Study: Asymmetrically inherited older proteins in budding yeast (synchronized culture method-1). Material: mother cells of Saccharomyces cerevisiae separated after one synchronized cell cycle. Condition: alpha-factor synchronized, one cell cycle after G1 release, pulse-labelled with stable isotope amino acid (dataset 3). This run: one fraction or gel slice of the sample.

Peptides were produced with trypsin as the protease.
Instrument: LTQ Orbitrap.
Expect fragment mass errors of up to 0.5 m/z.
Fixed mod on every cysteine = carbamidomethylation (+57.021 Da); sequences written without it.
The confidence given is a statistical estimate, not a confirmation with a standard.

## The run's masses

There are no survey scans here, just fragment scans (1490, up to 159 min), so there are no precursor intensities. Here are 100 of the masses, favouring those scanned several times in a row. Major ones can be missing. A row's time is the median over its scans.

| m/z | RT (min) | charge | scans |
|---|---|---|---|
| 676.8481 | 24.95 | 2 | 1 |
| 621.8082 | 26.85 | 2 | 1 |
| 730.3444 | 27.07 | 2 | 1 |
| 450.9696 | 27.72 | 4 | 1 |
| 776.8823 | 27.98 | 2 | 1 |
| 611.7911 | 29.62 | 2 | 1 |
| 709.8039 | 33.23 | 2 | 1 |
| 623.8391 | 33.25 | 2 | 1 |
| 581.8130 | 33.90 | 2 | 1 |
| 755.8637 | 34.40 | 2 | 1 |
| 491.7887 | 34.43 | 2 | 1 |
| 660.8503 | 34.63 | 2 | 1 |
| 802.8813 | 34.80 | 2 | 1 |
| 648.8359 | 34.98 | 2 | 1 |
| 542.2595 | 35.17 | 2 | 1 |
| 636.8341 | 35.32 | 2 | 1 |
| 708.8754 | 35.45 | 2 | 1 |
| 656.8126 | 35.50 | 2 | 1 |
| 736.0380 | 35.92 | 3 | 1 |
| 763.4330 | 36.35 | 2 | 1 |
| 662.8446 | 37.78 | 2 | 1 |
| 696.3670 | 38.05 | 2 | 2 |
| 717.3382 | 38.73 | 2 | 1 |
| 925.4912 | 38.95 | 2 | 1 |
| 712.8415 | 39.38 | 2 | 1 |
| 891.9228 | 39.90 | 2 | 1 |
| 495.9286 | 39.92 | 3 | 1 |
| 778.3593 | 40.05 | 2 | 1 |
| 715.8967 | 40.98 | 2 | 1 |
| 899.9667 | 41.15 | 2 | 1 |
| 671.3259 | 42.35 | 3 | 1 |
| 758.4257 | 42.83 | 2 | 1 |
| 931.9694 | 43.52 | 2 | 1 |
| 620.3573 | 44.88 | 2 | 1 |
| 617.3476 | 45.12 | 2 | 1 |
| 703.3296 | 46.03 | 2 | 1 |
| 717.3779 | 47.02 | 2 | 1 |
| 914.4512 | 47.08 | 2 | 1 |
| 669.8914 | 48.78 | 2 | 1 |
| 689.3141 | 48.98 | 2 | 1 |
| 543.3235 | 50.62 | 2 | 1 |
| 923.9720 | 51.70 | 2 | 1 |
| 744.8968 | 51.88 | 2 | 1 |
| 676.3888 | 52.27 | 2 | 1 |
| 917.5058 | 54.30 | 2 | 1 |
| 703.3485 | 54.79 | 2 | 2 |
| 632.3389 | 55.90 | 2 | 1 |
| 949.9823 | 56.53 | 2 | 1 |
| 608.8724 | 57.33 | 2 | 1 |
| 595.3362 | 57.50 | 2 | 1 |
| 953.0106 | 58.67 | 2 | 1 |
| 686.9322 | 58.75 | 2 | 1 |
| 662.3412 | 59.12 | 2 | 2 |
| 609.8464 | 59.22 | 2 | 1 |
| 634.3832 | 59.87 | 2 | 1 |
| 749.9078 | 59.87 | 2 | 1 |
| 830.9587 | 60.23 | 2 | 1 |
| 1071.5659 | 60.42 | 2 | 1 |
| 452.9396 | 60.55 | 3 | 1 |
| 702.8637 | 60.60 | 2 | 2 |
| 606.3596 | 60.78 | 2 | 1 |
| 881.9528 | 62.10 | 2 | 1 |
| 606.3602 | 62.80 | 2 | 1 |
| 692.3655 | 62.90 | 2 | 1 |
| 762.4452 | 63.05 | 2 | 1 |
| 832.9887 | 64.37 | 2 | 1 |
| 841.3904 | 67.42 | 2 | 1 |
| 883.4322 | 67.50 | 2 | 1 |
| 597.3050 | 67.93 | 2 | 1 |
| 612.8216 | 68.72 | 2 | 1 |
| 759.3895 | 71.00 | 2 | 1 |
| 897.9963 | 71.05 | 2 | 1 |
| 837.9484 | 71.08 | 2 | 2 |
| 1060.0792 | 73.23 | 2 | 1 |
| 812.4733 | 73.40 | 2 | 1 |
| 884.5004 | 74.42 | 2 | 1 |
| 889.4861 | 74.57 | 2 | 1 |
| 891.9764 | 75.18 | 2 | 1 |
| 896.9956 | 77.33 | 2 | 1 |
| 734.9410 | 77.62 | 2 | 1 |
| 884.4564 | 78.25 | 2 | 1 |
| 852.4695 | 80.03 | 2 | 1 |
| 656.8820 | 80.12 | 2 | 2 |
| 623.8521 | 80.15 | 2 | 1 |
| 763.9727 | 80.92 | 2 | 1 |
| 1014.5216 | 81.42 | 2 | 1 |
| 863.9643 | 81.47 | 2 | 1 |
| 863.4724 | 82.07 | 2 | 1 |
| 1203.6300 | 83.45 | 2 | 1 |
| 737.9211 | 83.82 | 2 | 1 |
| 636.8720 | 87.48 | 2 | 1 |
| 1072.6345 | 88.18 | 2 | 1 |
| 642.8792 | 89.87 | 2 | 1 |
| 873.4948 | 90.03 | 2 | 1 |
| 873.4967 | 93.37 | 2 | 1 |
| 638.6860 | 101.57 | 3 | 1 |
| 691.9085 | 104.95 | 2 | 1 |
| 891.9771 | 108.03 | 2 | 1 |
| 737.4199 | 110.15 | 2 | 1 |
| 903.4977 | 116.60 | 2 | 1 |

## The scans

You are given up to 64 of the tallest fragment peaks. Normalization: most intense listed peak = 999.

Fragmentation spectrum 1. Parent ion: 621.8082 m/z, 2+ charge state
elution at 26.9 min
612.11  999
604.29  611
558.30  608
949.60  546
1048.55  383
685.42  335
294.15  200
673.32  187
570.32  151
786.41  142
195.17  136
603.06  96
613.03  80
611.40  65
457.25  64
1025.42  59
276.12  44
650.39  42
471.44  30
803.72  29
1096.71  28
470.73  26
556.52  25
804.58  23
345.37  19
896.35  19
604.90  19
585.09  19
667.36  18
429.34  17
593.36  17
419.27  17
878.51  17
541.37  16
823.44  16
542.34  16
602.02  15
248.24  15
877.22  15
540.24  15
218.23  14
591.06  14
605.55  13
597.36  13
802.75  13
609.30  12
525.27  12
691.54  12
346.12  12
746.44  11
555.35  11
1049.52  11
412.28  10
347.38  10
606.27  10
Candidate: GHVYIDPNEAK, almost certain, 99%
Protein: Eukaryotic translation initiation factor 3 subunit A (RPG1, P38249)
Annotated peaks: 558.30 = y5 | 949.60 = y8 | 1048.55 = y9 | 685.42 = b6 | 294.15 = b3 | 673.32 = y6 | 570.32 = b5 | 786.41 = y7 | 195.17 = b2 | 457.25 = b4 | 1025.42 = b9 | 276.12 = b3-H2O | 1096.71 = b10 | 1049.52 = y9 iso1

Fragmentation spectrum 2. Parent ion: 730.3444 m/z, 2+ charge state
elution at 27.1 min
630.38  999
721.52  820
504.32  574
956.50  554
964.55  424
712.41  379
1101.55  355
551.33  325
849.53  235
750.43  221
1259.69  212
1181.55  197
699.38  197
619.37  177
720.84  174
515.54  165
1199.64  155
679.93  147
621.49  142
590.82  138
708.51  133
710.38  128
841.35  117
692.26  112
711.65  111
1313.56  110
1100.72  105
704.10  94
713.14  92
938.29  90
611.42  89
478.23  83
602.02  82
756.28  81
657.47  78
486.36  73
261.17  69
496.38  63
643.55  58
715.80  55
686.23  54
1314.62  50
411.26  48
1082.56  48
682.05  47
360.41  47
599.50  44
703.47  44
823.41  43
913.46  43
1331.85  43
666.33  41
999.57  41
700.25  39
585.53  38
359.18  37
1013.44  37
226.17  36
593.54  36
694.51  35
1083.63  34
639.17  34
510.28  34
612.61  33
Candidate: TVGTHDVMDGSVNK, almost certain, 99%
Protein: ATP-dependent RNA helicase HCA4 (HCA4, P20448) (or a close relative)
Annotated peaks: 630.38 = y12 2+ | 721.52 = precursor-H2O 2+ | 504.32 = y5 | 956.50 = b9 | 964.55 = y9 | 1101.55 = y10 | 551.33 = y10 2+ | 849.53 = y8 | 750.43 = y7 | 1259.69 = y12 | 1181.55 = b12-H2O | 619.37 = y6 | 1199.64 = b12 | 679.93 = y13 2+ | 621.49 = y12-H2O 2+ | 710.38 = b7 | 841.35 = b8 | 1313.56 = b13 | 611.42 = b6 | 478.23 = b5-H2O | 602.02 = y11 2+ | 486.36 = y5-H2O | 261.17 = y2 | 496.38 = b5 | 1314.62 = b13 iso1 | 1082.56 = b11-H2O | 360.41 = y3 | 823.41 = b8-H2O | 359.18 = b4 | 1013.44 = b10 | 612.61 = b6 iso1

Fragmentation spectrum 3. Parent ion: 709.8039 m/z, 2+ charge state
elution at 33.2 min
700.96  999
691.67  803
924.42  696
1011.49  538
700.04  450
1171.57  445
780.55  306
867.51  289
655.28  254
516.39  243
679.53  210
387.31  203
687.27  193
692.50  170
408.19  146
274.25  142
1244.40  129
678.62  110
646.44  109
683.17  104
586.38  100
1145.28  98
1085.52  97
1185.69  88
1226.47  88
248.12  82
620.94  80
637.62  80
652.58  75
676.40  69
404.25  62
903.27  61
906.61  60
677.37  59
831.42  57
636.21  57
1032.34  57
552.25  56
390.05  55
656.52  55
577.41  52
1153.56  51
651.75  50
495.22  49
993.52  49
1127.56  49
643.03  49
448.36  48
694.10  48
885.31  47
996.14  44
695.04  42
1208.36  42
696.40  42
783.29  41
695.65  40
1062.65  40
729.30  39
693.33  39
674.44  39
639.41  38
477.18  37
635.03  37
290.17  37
Candidate: CSCSGSTYEIVR, almost certain, 99%
Protein: Pyruvate carboxylase 1 (PYC1, P11154) (or a close relative)
Annotated peaks: 700.96 = precursor-H2O 2+ | 924.42 = y8 | 1011.49 = y9 | 1171.57 = y10 | 780.55 = y6 | 867.51 = y7 | 516.39 = y4 | 679.53 = y5 | 387.31 = y3 | 408.19 = b3 | 274.25 = y2 | 1244.40 = b11 | 586.38 = y10 2+ | 1145.28 = b10 | 1226.47 = b11-H2O | 248.12 = b2 | 903.27 = b8 | 906.61 = y8-H2O | 1032.34 = b9 | 552.25 = b5 | 390.05 = b3-H2O | 1153.56 = y10-H2O | 495.22 = b4 | 993.52 = y9-H2O | 1127.56 = b10-H2O | 885.31 = b8-H2O | 639.41 = b6 | 477.18 = b4-H2O

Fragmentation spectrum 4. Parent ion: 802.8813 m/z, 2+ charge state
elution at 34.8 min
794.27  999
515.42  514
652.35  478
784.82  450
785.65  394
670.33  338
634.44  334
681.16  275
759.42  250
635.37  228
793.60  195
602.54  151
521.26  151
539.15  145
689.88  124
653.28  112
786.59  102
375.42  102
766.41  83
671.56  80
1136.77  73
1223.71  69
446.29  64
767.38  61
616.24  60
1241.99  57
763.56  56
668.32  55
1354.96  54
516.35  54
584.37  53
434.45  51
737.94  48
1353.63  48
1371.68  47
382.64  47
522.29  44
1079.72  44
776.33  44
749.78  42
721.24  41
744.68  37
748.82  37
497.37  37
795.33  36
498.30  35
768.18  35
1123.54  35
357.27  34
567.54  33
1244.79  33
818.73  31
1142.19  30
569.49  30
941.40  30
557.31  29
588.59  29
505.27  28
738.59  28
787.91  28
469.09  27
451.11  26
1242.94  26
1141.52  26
Candidate: EDHSGCTATSILVSK, almost certain, 99%
Protein: Protein phosphatase 2C homolog 2 (PTC2, P39966)
Annotated peaks: 794.27 = precursor-H2O 2+ | 681.16 = y13 2+ | 759.42 = a7 | 1136.77 = y11 | 1223.71 = y12 | 446.29 = y4 | 668.32 = b6-H2O | 1353.63 = b13-H2O | 1371.68 = b13 | 1079.72 = y10 | 818.73 = y8 | 941.40 = b9-H2O | 738.59 = y14 2+ | 469.09 = b4 | 451.11 = b4-H2O | 1141.52 = b11-H2O

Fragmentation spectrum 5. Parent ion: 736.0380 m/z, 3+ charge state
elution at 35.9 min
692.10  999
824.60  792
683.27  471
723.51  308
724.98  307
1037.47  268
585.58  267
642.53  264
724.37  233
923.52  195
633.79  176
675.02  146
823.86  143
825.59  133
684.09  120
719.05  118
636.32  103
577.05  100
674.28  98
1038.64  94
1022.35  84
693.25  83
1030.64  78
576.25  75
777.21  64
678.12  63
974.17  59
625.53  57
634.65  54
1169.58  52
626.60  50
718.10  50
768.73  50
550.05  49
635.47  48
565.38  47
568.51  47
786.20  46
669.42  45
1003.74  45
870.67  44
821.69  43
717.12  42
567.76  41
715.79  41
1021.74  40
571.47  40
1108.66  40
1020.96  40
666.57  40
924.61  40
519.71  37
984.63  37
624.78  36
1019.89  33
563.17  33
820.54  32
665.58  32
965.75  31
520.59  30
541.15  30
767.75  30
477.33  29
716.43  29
Candidate: ISESTHNTNNANVTSADALIK(+6), almost certain, 99%
Protein: Eukaryotic peptide chain release factor GTP-binding subunit (SUP35, P05453)
Annotated peaks: 692.10 = b13 2+ | 824.60 = y8 | 683.27 = b13-H2O 2+ or b13-NH3 2+ | 723.51 = y7 | 1037.47 = y10 | 585.58 = b11 2+ | 642.53 = b12 2+ | 923.52 = y9 | 825.59 = y8 iso1 | 636.32 = y6 | 1038.64 = y10 iso1 | 1169.58 = b11 | 565.38 = y5 | 1108.66 = y11 | 924.61 = y9 iso1

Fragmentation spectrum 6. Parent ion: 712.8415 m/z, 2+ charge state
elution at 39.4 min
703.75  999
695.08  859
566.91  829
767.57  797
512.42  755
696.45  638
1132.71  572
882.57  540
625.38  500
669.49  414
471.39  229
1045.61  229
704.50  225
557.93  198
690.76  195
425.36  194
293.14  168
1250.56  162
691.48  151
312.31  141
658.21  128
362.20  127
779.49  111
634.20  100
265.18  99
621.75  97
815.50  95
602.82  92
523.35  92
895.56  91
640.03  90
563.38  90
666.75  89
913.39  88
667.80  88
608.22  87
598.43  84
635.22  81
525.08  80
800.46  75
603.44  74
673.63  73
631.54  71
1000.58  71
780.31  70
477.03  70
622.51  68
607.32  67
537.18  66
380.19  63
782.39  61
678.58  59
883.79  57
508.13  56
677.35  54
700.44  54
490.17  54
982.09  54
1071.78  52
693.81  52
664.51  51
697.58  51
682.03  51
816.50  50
Candidate: YESYDAALSLHR, almost certain, 99%
Protein: Fatty acid synthase subunit alpha (FAS2, P19097)
Annotated peaks: 703.75 = precursor-H2O 2+ | 566.91 = y10 2+ | 767.57 = y7 | 512.42 = y4 | 696.45 = y6 | 1132.71 = y10 | 882.57 = y8 | 625.38 = y5 | 1045.61 = y9 | 425.36 = y3 | 293.14 = b2 | 1250.56 = b11 | 312.31 = y2 | 658.21 = b5 | 362.20 = b3-H2O | 265.18 = a2 | 523.35 = y9 2+ | 895.56 = b8-H2O | 913.39 = b8 | 525.08 = b4-H2O | 800.46 = b7 | 631.54 = y11 2+ | 1000.58 = b9 | 607.32 = y5-H2O | 380.19 = b3 | 782.39 = b7-H2O | 678.58 = y6-H2O | 697.58 = y6 iso1

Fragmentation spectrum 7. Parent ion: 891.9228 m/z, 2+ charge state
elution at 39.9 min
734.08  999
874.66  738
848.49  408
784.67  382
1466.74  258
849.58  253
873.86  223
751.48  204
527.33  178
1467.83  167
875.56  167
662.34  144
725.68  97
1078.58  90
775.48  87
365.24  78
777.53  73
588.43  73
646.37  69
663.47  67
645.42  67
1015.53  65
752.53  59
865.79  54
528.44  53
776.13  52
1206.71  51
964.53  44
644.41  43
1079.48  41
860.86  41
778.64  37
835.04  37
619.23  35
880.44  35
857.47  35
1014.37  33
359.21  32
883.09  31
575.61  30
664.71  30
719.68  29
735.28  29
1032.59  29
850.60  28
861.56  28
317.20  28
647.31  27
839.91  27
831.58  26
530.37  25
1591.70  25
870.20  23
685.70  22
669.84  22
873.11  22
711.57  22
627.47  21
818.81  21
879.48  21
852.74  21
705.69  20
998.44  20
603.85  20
Candidate: NTTPYQNNVYNDAIR, almost certain, 99%
Protein: High osmolarity signaling protein SHO1 (SHO1, P40073)
Annotated peaks: 734.08 = y12 2+ | 784.67 = y13 2+ | 1466.74 = y12 | 751.48 = y6 | 1467.83 = y12 iso1 | 1078.58 = y9 | 775.48 = y13-H2O 2+ | 588.43 = y5 | 1015.53 = b9-NH3 | 752.53 = y6 iso1 | 1206.71 = y10 | 964.53 = y8 | 1079.48 = y9 iso1 | 835.04 = y14 2+ | 359.21 = y3 | 883.09 = precursor-H2O 2+ | 1032.59 = b9 | 317.20 = b3 | 1591.70 = b14-NH3 | 603.85 = y10 2+

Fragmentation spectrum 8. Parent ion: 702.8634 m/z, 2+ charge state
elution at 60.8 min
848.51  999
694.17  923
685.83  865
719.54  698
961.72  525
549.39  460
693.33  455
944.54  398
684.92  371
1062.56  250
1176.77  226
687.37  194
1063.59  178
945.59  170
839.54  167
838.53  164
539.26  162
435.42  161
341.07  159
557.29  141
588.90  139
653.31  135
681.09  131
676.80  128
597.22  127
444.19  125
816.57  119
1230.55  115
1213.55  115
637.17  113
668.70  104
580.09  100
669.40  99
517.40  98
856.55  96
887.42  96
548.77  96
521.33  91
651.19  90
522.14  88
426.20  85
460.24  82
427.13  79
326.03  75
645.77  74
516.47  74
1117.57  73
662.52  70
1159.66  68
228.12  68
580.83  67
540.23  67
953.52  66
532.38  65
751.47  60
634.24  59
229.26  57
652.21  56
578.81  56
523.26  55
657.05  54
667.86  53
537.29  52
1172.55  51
Candidate: NNNTIEGLNFIR, almost certain, 99%
Protein: Protein HRI1 (HRI1, Q05905)
Annotated peaks: 848.51 = y7 | 694.17 = precursor-H2O 2+ | 719.54 = y6 | 961.72 = y8 | 549.39 = y4 | 944.54 = y8-NH3 | 1062.56 = y9 | 1176.77 = y10 | 1063.59 = y9 iso1 | 945.59 = y8-NH3 iso1 | 839.54 = b8-NH3 | 838.53 = b8-H2O | 539.26 = b5-H2O | 435.42 = y3 | 557.29 = b5 | 588.90 = y10 2+ | 444.19 = b4 | 1230.55 = b11 | 1213.55 = b11-NH3 | 669.40 = b6-NH3 | 856.55 = b8 | 426.20 = b4-H2O | 326.03 = b3-NH3 | 1117.57 = b10 | 662.52 = y5 | 1159.66 = y10-NH3 | 953.52 = b9-NH3 | 532.38 = y4-NH3

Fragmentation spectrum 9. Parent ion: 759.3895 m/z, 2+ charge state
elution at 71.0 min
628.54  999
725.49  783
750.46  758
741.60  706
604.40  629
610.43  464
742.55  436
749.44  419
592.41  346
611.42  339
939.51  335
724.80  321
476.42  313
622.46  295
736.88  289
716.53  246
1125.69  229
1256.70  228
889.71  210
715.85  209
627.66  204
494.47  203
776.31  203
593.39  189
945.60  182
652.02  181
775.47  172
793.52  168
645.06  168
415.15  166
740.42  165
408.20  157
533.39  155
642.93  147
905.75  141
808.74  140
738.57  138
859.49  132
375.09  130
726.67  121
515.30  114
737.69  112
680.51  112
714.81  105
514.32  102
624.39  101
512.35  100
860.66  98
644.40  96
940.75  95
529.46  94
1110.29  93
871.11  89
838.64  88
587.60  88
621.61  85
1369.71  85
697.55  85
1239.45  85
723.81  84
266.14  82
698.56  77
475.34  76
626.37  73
Candidate: FNMGETIPLTFNK(+6), almost certain, 99%
Protein: Aldehyde dehydrogenase [NAD(P)+] 2 (ALD3, P54114)
Annotated peaks: 628.54 = y5 | 725.49 = y6 | 750.46 = precursor-H2O 2+ | 610.43 = y5-H2O | 939.51 = y8 | 1125.69 = y10 | 1256.70 = y11 | 776.31 = b7-NH3 | 775.47 = b7-H2O | 793.52 = b7 | 726.67 = y6 iso1 | 515.30 = y4 | 838.64 = y7 | 626.37 = b11 2+

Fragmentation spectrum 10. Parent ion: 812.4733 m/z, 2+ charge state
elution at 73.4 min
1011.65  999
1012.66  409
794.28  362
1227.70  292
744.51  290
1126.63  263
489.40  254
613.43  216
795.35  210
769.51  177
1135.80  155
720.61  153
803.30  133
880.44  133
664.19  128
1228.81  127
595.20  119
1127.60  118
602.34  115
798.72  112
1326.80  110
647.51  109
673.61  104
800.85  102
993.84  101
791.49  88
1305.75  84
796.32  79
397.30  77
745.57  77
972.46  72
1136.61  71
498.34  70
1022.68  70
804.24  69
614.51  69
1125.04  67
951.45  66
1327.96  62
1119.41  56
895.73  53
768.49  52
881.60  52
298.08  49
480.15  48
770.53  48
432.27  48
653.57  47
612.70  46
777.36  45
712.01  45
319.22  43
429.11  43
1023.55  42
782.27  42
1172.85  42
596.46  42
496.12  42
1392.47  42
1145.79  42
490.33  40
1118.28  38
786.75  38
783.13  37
Candidate: ALIVTDPGIAAIGLSGR, almost certain, 99%
Protein: Alcohol dehydrogenase 4 (ADH4, P10127)
Annotated peaks: 1011.65 = y11 | 1012.66 = y11 iso1 | 1227.70 = y13 | 744.51 = y8 | 1126.63 = y12 | 489.40 = y5 | 613.43 = b6 | 1135.80 = b12 | 720.61 = y15 2+ | 803.30 = precursor-H2O 2+ | 880.44 = b9 | 664.19 = y14 2+ | 1228.81 = y13 iso1 | 1127.60 = y12 iso1 | 602.34 = y6 | 1326.80 = y14 | 673.61 = y7 | 1305.75 = b14 | 397.30 = b4 | 745.57 = y8 iso1 | 1136.61 = b12 iso1 | 498.34 = b5 | 1022.68 = b11 | 951.45 = b10 | 1327.96 = y14 iso1 | 881.60 = b9 iso1 | 298.08 = b3 | 432.27 = y4 | 319.22 = y3 | 1023.55 = b11 iso1 | 490.33 = y5 iso1

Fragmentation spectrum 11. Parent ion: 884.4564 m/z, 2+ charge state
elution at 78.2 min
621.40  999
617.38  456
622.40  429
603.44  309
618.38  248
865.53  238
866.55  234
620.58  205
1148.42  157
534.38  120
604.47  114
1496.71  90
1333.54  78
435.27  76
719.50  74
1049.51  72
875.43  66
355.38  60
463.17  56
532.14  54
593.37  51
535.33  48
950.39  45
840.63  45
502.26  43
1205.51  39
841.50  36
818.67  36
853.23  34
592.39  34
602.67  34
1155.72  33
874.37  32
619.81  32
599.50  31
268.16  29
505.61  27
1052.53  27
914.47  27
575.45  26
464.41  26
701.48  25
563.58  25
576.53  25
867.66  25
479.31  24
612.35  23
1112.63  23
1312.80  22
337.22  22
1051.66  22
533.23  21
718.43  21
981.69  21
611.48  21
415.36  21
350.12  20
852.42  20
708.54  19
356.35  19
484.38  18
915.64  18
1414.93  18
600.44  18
Candidate: AVVASDIMYVVGQYPR, almost certain, 99%
Protein: Exportin-1 (CRM1, P30822)
Annotated peaks: 620.58 = y5 | 1148.42 = b11 | 1496.71 = b14 | 1333.54 = b13 | 435.27 = y3 | 719.50 = y6 | 1049.51 = b10 | 875.43 = precursor-H2O 2+ | 950.39 = b9 | 1205.51 = b12 | 701.48 = y6-H2O | 1112.63 = y9

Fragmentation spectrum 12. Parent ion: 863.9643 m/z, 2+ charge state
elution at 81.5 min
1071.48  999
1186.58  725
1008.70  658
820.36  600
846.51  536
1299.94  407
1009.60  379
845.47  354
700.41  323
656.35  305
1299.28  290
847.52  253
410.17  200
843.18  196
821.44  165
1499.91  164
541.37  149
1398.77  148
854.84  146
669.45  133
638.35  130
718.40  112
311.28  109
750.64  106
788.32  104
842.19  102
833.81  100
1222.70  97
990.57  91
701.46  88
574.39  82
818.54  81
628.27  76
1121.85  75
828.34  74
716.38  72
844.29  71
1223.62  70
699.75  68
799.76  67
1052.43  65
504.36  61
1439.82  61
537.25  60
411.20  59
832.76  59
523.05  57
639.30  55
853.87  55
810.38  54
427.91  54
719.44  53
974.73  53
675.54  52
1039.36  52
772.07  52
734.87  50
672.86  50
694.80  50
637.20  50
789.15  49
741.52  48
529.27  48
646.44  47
Candidate: NLTVLDPSVLTYYTK, almost certain, 99%
Protein: Peroxisomal membrane protein PEX25 (PEX25, Q02969)
Annotated peaks: 1071.48 = y9 | 1186.58 = y10 | 1299.94 = y11 | 656.35 = b6 | 410.17 = b4-H2O | 1499.91 = y13 | 541.37 = b5 | 1398.77 = y12 | 854.84 = precursor-H2O 2+ | 638.35 = b6-H2O | 311.28 = b3-H2O | 750.64 = y13 2+ | 788.32 = y6 | 574.39 = y4 | 628.27 = a6 | 1052.43 = b10 | 675.54 = y5 | 789.15 = y6 iso1

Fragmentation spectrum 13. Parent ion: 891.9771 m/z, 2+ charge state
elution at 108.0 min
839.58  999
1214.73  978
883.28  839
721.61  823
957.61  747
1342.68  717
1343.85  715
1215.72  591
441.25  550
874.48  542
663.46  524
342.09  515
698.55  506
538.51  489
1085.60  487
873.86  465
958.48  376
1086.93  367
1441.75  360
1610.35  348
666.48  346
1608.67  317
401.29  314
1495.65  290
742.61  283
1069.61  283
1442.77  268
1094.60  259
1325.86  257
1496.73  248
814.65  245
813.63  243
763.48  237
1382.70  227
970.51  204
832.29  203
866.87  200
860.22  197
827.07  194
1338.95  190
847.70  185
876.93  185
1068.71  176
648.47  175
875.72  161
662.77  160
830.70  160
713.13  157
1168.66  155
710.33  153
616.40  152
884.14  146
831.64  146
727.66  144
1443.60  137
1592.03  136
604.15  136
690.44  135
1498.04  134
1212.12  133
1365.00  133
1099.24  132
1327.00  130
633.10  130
Candidate: (ac)-SLVVQEQGSFQHILR, almost certain, 99%
Protein: Small ribosomal subunit protein uS13A (RPS18A, P0CX55)
Annotated peaks: 1214.73 = y10 | 883.28 = precursor-H2O 2+ | 721.61 = y12 2+ | 957.61 = y8 | 1342.68 = y11 | 1343.85 = y11 iso1 | 1215.72 = y10 iso1 | 441.25 = b4 | 342.09 = b3 | 698.55 = b6 | 538.51 = y4 | 1085.60 = y9 | 958.48 = y8 iso1 | 1441.75 = y12 | 666.48 = y5 | 1608.67 = b14 | 401.29 = y3 | 1495.65 = b13 | 1442.77 = y12 iso1 | 1496.73 = b13 iso1 | 813.63 = y6 | 1382.70 = b12 | 970.51 = b9 | 648.47 = y5-H2O

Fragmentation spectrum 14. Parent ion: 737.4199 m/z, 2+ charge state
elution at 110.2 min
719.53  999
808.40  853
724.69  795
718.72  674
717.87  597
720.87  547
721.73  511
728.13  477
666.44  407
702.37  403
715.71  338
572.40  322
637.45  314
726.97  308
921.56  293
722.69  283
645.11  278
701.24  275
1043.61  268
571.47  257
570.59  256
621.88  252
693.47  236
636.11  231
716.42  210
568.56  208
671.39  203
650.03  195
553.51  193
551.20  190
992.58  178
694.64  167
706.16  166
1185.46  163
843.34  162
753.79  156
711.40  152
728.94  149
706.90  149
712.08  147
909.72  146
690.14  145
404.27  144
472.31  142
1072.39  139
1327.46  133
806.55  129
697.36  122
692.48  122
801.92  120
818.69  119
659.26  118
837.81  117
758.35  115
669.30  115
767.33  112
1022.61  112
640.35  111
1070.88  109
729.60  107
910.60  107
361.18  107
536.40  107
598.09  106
Candidate: IAILAAISAM(ox)VDAAK, almost certain, 99%
Protein: Elongation factor 3A (YEF3, P16521)
Annotated peaks: 808.40 = y8 | 728.13 = precursor-H2O 2+ | 666.44 = b7 | 921.56 = y9 | 553.51 = b6 | 992.58 = y10 | 1185.46 = b12 | 404.27 = y4 | 806.55 = b9-H2O | 361.18 = y7 2+

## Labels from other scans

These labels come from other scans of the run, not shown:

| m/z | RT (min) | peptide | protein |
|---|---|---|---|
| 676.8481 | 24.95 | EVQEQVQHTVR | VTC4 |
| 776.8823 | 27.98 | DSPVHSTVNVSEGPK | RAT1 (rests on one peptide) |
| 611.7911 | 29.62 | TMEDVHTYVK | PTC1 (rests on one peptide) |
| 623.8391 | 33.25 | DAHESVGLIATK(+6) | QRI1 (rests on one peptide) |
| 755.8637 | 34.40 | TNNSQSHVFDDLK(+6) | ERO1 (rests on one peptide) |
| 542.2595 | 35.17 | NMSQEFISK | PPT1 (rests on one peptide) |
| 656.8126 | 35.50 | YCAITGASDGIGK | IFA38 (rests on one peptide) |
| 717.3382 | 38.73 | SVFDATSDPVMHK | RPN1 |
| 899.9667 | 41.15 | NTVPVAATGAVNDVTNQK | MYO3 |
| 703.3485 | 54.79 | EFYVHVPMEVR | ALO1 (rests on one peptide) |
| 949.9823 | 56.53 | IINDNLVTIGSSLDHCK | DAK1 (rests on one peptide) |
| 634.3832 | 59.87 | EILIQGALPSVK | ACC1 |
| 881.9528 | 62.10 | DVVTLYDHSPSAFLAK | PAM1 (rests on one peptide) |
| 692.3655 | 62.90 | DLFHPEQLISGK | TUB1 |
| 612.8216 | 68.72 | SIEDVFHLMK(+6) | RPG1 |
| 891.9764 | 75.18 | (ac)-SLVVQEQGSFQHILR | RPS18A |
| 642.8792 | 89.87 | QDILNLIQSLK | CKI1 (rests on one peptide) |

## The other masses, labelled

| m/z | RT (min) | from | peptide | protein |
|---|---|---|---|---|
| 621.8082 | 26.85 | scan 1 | GHVYIDPNEAK | RPG1 |
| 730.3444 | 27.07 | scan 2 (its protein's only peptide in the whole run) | TVGTHDVMDGSVNK | HCA4 (or a close relative) (rests on one peptide) |
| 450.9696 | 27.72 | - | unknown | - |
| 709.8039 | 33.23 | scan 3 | CSCSGSTYEIVR | PYC1 (or a close relative) |
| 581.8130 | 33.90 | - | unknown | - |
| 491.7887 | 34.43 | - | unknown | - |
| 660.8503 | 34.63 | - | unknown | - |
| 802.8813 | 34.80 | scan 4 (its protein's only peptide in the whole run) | EDHSGCTATSILVSK | PTC2 (rests on one peptide) |
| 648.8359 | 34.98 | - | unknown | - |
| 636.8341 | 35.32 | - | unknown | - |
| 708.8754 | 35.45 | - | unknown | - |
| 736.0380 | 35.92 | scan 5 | ISESTHNTNNANVTSADALIK(+6) | SUP35 |
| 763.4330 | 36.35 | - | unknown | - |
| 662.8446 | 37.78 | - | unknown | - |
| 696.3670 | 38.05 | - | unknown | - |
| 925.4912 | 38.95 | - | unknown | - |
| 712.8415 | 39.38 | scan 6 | YESYDAALSLHR | FAS2 |
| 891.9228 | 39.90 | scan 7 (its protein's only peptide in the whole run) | NTTPYQNNVYNDAIR | SHO1 (rests on one peptide) |
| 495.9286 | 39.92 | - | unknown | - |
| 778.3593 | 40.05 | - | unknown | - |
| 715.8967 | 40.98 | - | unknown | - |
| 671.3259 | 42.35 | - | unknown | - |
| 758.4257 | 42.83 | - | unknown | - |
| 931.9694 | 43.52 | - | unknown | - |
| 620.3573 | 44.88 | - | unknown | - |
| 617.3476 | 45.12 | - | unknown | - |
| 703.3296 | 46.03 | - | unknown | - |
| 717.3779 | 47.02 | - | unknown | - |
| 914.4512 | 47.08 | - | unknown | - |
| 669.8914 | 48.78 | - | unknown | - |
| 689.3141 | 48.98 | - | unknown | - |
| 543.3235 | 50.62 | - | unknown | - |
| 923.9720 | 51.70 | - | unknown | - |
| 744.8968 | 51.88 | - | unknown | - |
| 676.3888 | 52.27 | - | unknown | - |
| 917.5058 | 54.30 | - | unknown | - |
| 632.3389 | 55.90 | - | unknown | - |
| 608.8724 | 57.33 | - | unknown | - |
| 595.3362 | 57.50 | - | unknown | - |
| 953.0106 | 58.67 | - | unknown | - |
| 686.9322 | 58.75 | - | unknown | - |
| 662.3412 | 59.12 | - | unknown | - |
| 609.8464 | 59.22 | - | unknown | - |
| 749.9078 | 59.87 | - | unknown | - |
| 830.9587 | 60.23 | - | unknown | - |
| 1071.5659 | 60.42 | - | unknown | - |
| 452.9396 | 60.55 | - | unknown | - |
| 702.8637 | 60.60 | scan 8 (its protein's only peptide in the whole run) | NNNTIEGLNFIR | HRI1 (rests on one peptide) |
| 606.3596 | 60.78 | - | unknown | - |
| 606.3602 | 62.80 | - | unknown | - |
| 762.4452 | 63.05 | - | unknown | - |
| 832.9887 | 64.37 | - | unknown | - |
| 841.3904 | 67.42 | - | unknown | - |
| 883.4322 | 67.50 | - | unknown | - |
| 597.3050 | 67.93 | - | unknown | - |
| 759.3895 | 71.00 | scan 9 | FNMGETIPLTFNK(+6) | ALD3 |
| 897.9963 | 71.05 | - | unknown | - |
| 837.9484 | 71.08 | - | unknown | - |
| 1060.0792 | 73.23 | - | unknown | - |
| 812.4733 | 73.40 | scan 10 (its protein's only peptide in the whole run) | ALIVTDPGIAAIGLSGR | ADH4 (rests on one peptide) |
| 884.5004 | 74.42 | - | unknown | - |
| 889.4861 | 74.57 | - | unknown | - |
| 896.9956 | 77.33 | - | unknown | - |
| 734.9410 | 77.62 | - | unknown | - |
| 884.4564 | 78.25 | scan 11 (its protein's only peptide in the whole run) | AVVASDIMYVVGQYPR | CRM1 (rests on one peptide) |
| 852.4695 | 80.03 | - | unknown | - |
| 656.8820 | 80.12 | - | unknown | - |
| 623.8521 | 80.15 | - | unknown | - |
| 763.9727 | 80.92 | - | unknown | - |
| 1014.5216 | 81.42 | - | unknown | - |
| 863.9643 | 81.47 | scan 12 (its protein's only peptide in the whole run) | NLTVLDPSVLTYYTK | PEX25 (rests on one peptide) |
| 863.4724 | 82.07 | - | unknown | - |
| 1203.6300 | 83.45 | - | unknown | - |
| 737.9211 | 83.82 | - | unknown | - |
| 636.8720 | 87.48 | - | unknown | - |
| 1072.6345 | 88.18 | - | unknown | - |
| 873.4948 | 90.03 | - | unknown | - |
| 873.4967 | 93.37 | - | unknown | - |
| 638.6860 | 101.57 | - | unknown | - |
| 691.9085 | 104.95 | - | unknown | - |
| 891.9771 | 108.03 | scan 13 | (ac)-SLVVQEQGSFQHILR | RPS18A |
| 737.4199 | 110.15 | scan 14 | IAILAAISAM(ox)VDAAK | YEF3 |
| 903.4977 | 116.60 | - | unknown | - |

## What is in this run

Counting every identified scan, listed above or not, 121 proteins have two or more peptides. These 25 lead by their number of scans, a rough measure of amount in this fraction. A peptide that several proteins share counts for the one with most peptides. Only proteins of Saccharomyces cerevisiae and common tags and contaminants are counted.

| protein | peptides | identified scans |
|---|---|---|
| Pyruvate decarboxylase isozyme 1 (PDC1, P06169) | 4 | 52 |
| Heat shock protein SSA1 (SSA1, P10591) | 5 | 38 |
| Heat shock protein SSA2 (SSA2, P10592) | 2 | 25 |
| Phosphoglycerate kinase (PGK1, P00560) | 2 | 23 |
| Alcohol dehydrogenase 1 (ADH1, P00330) | 4 | 15 |
| Endoplasmic reticulum chaperone BiP (KAR2, P16474) | 2 | 13 |
| Small ribosomal subunit protein uS13A (RPS18A, P0CX55) | 2 | 9 |
| Fatty acid synthase subunit alpha (FAS2, P19097) | 7 | 8 |
| Phosphoglycerate mutase 1 (GPM1, P00950) | 2 | 8 |
| Large ribosomal subunit protein uL14A (RPL23A, P0CX41) | 2 | 8 |
| Albumin (ALB, P02769, Bos taurus), a common contaminant | 2 | 8 |
| Small ribosomal subunit protein eS1B (RPS1B, P23248) | 2 | 7 |
| Fructose-bisphosphate aldolase (FBA1, P14540) | 4 | 6 |
| Glucose-6-phosphate isomerase (PGI1, P12709) | 4 | 6 |
| Elongation factor 1-alpha (TEF1, P02994) | 3 | 6 |
| Ribosome-associated molecular chaperone SSB2 (SSB2, P40150) (or a close relative) | 3 | 6 |
| Elongation factor 3A (YEF3, P16521) | 2 | 6 |
| Multifunctional protein URA2 (URA2, P07259) | 5 | 5 |
| ATP synthase subunit alpha, mitochondrial (ATP1, P07251) | 4 | 5 |
| Elongation factor 2 (EFT1, P32324) | 4 | 5 |
| Large ribosomal subunit protein eL31A (RPL31A, P0C2H8) | 3 | 5 |
| Hexokinase-2 (HXK2, P04807) | 4 | 4 |
| Pyruvate carboxylase 1 (PYC1, P11154) | 4 | 4 |
| V-type proton ATPase catalytic subunit A (VMA1, P17255) | 4 | 4 |
| Import motor subunit, mitochondrial (SSC1, P0CS90) | 4 | 4 |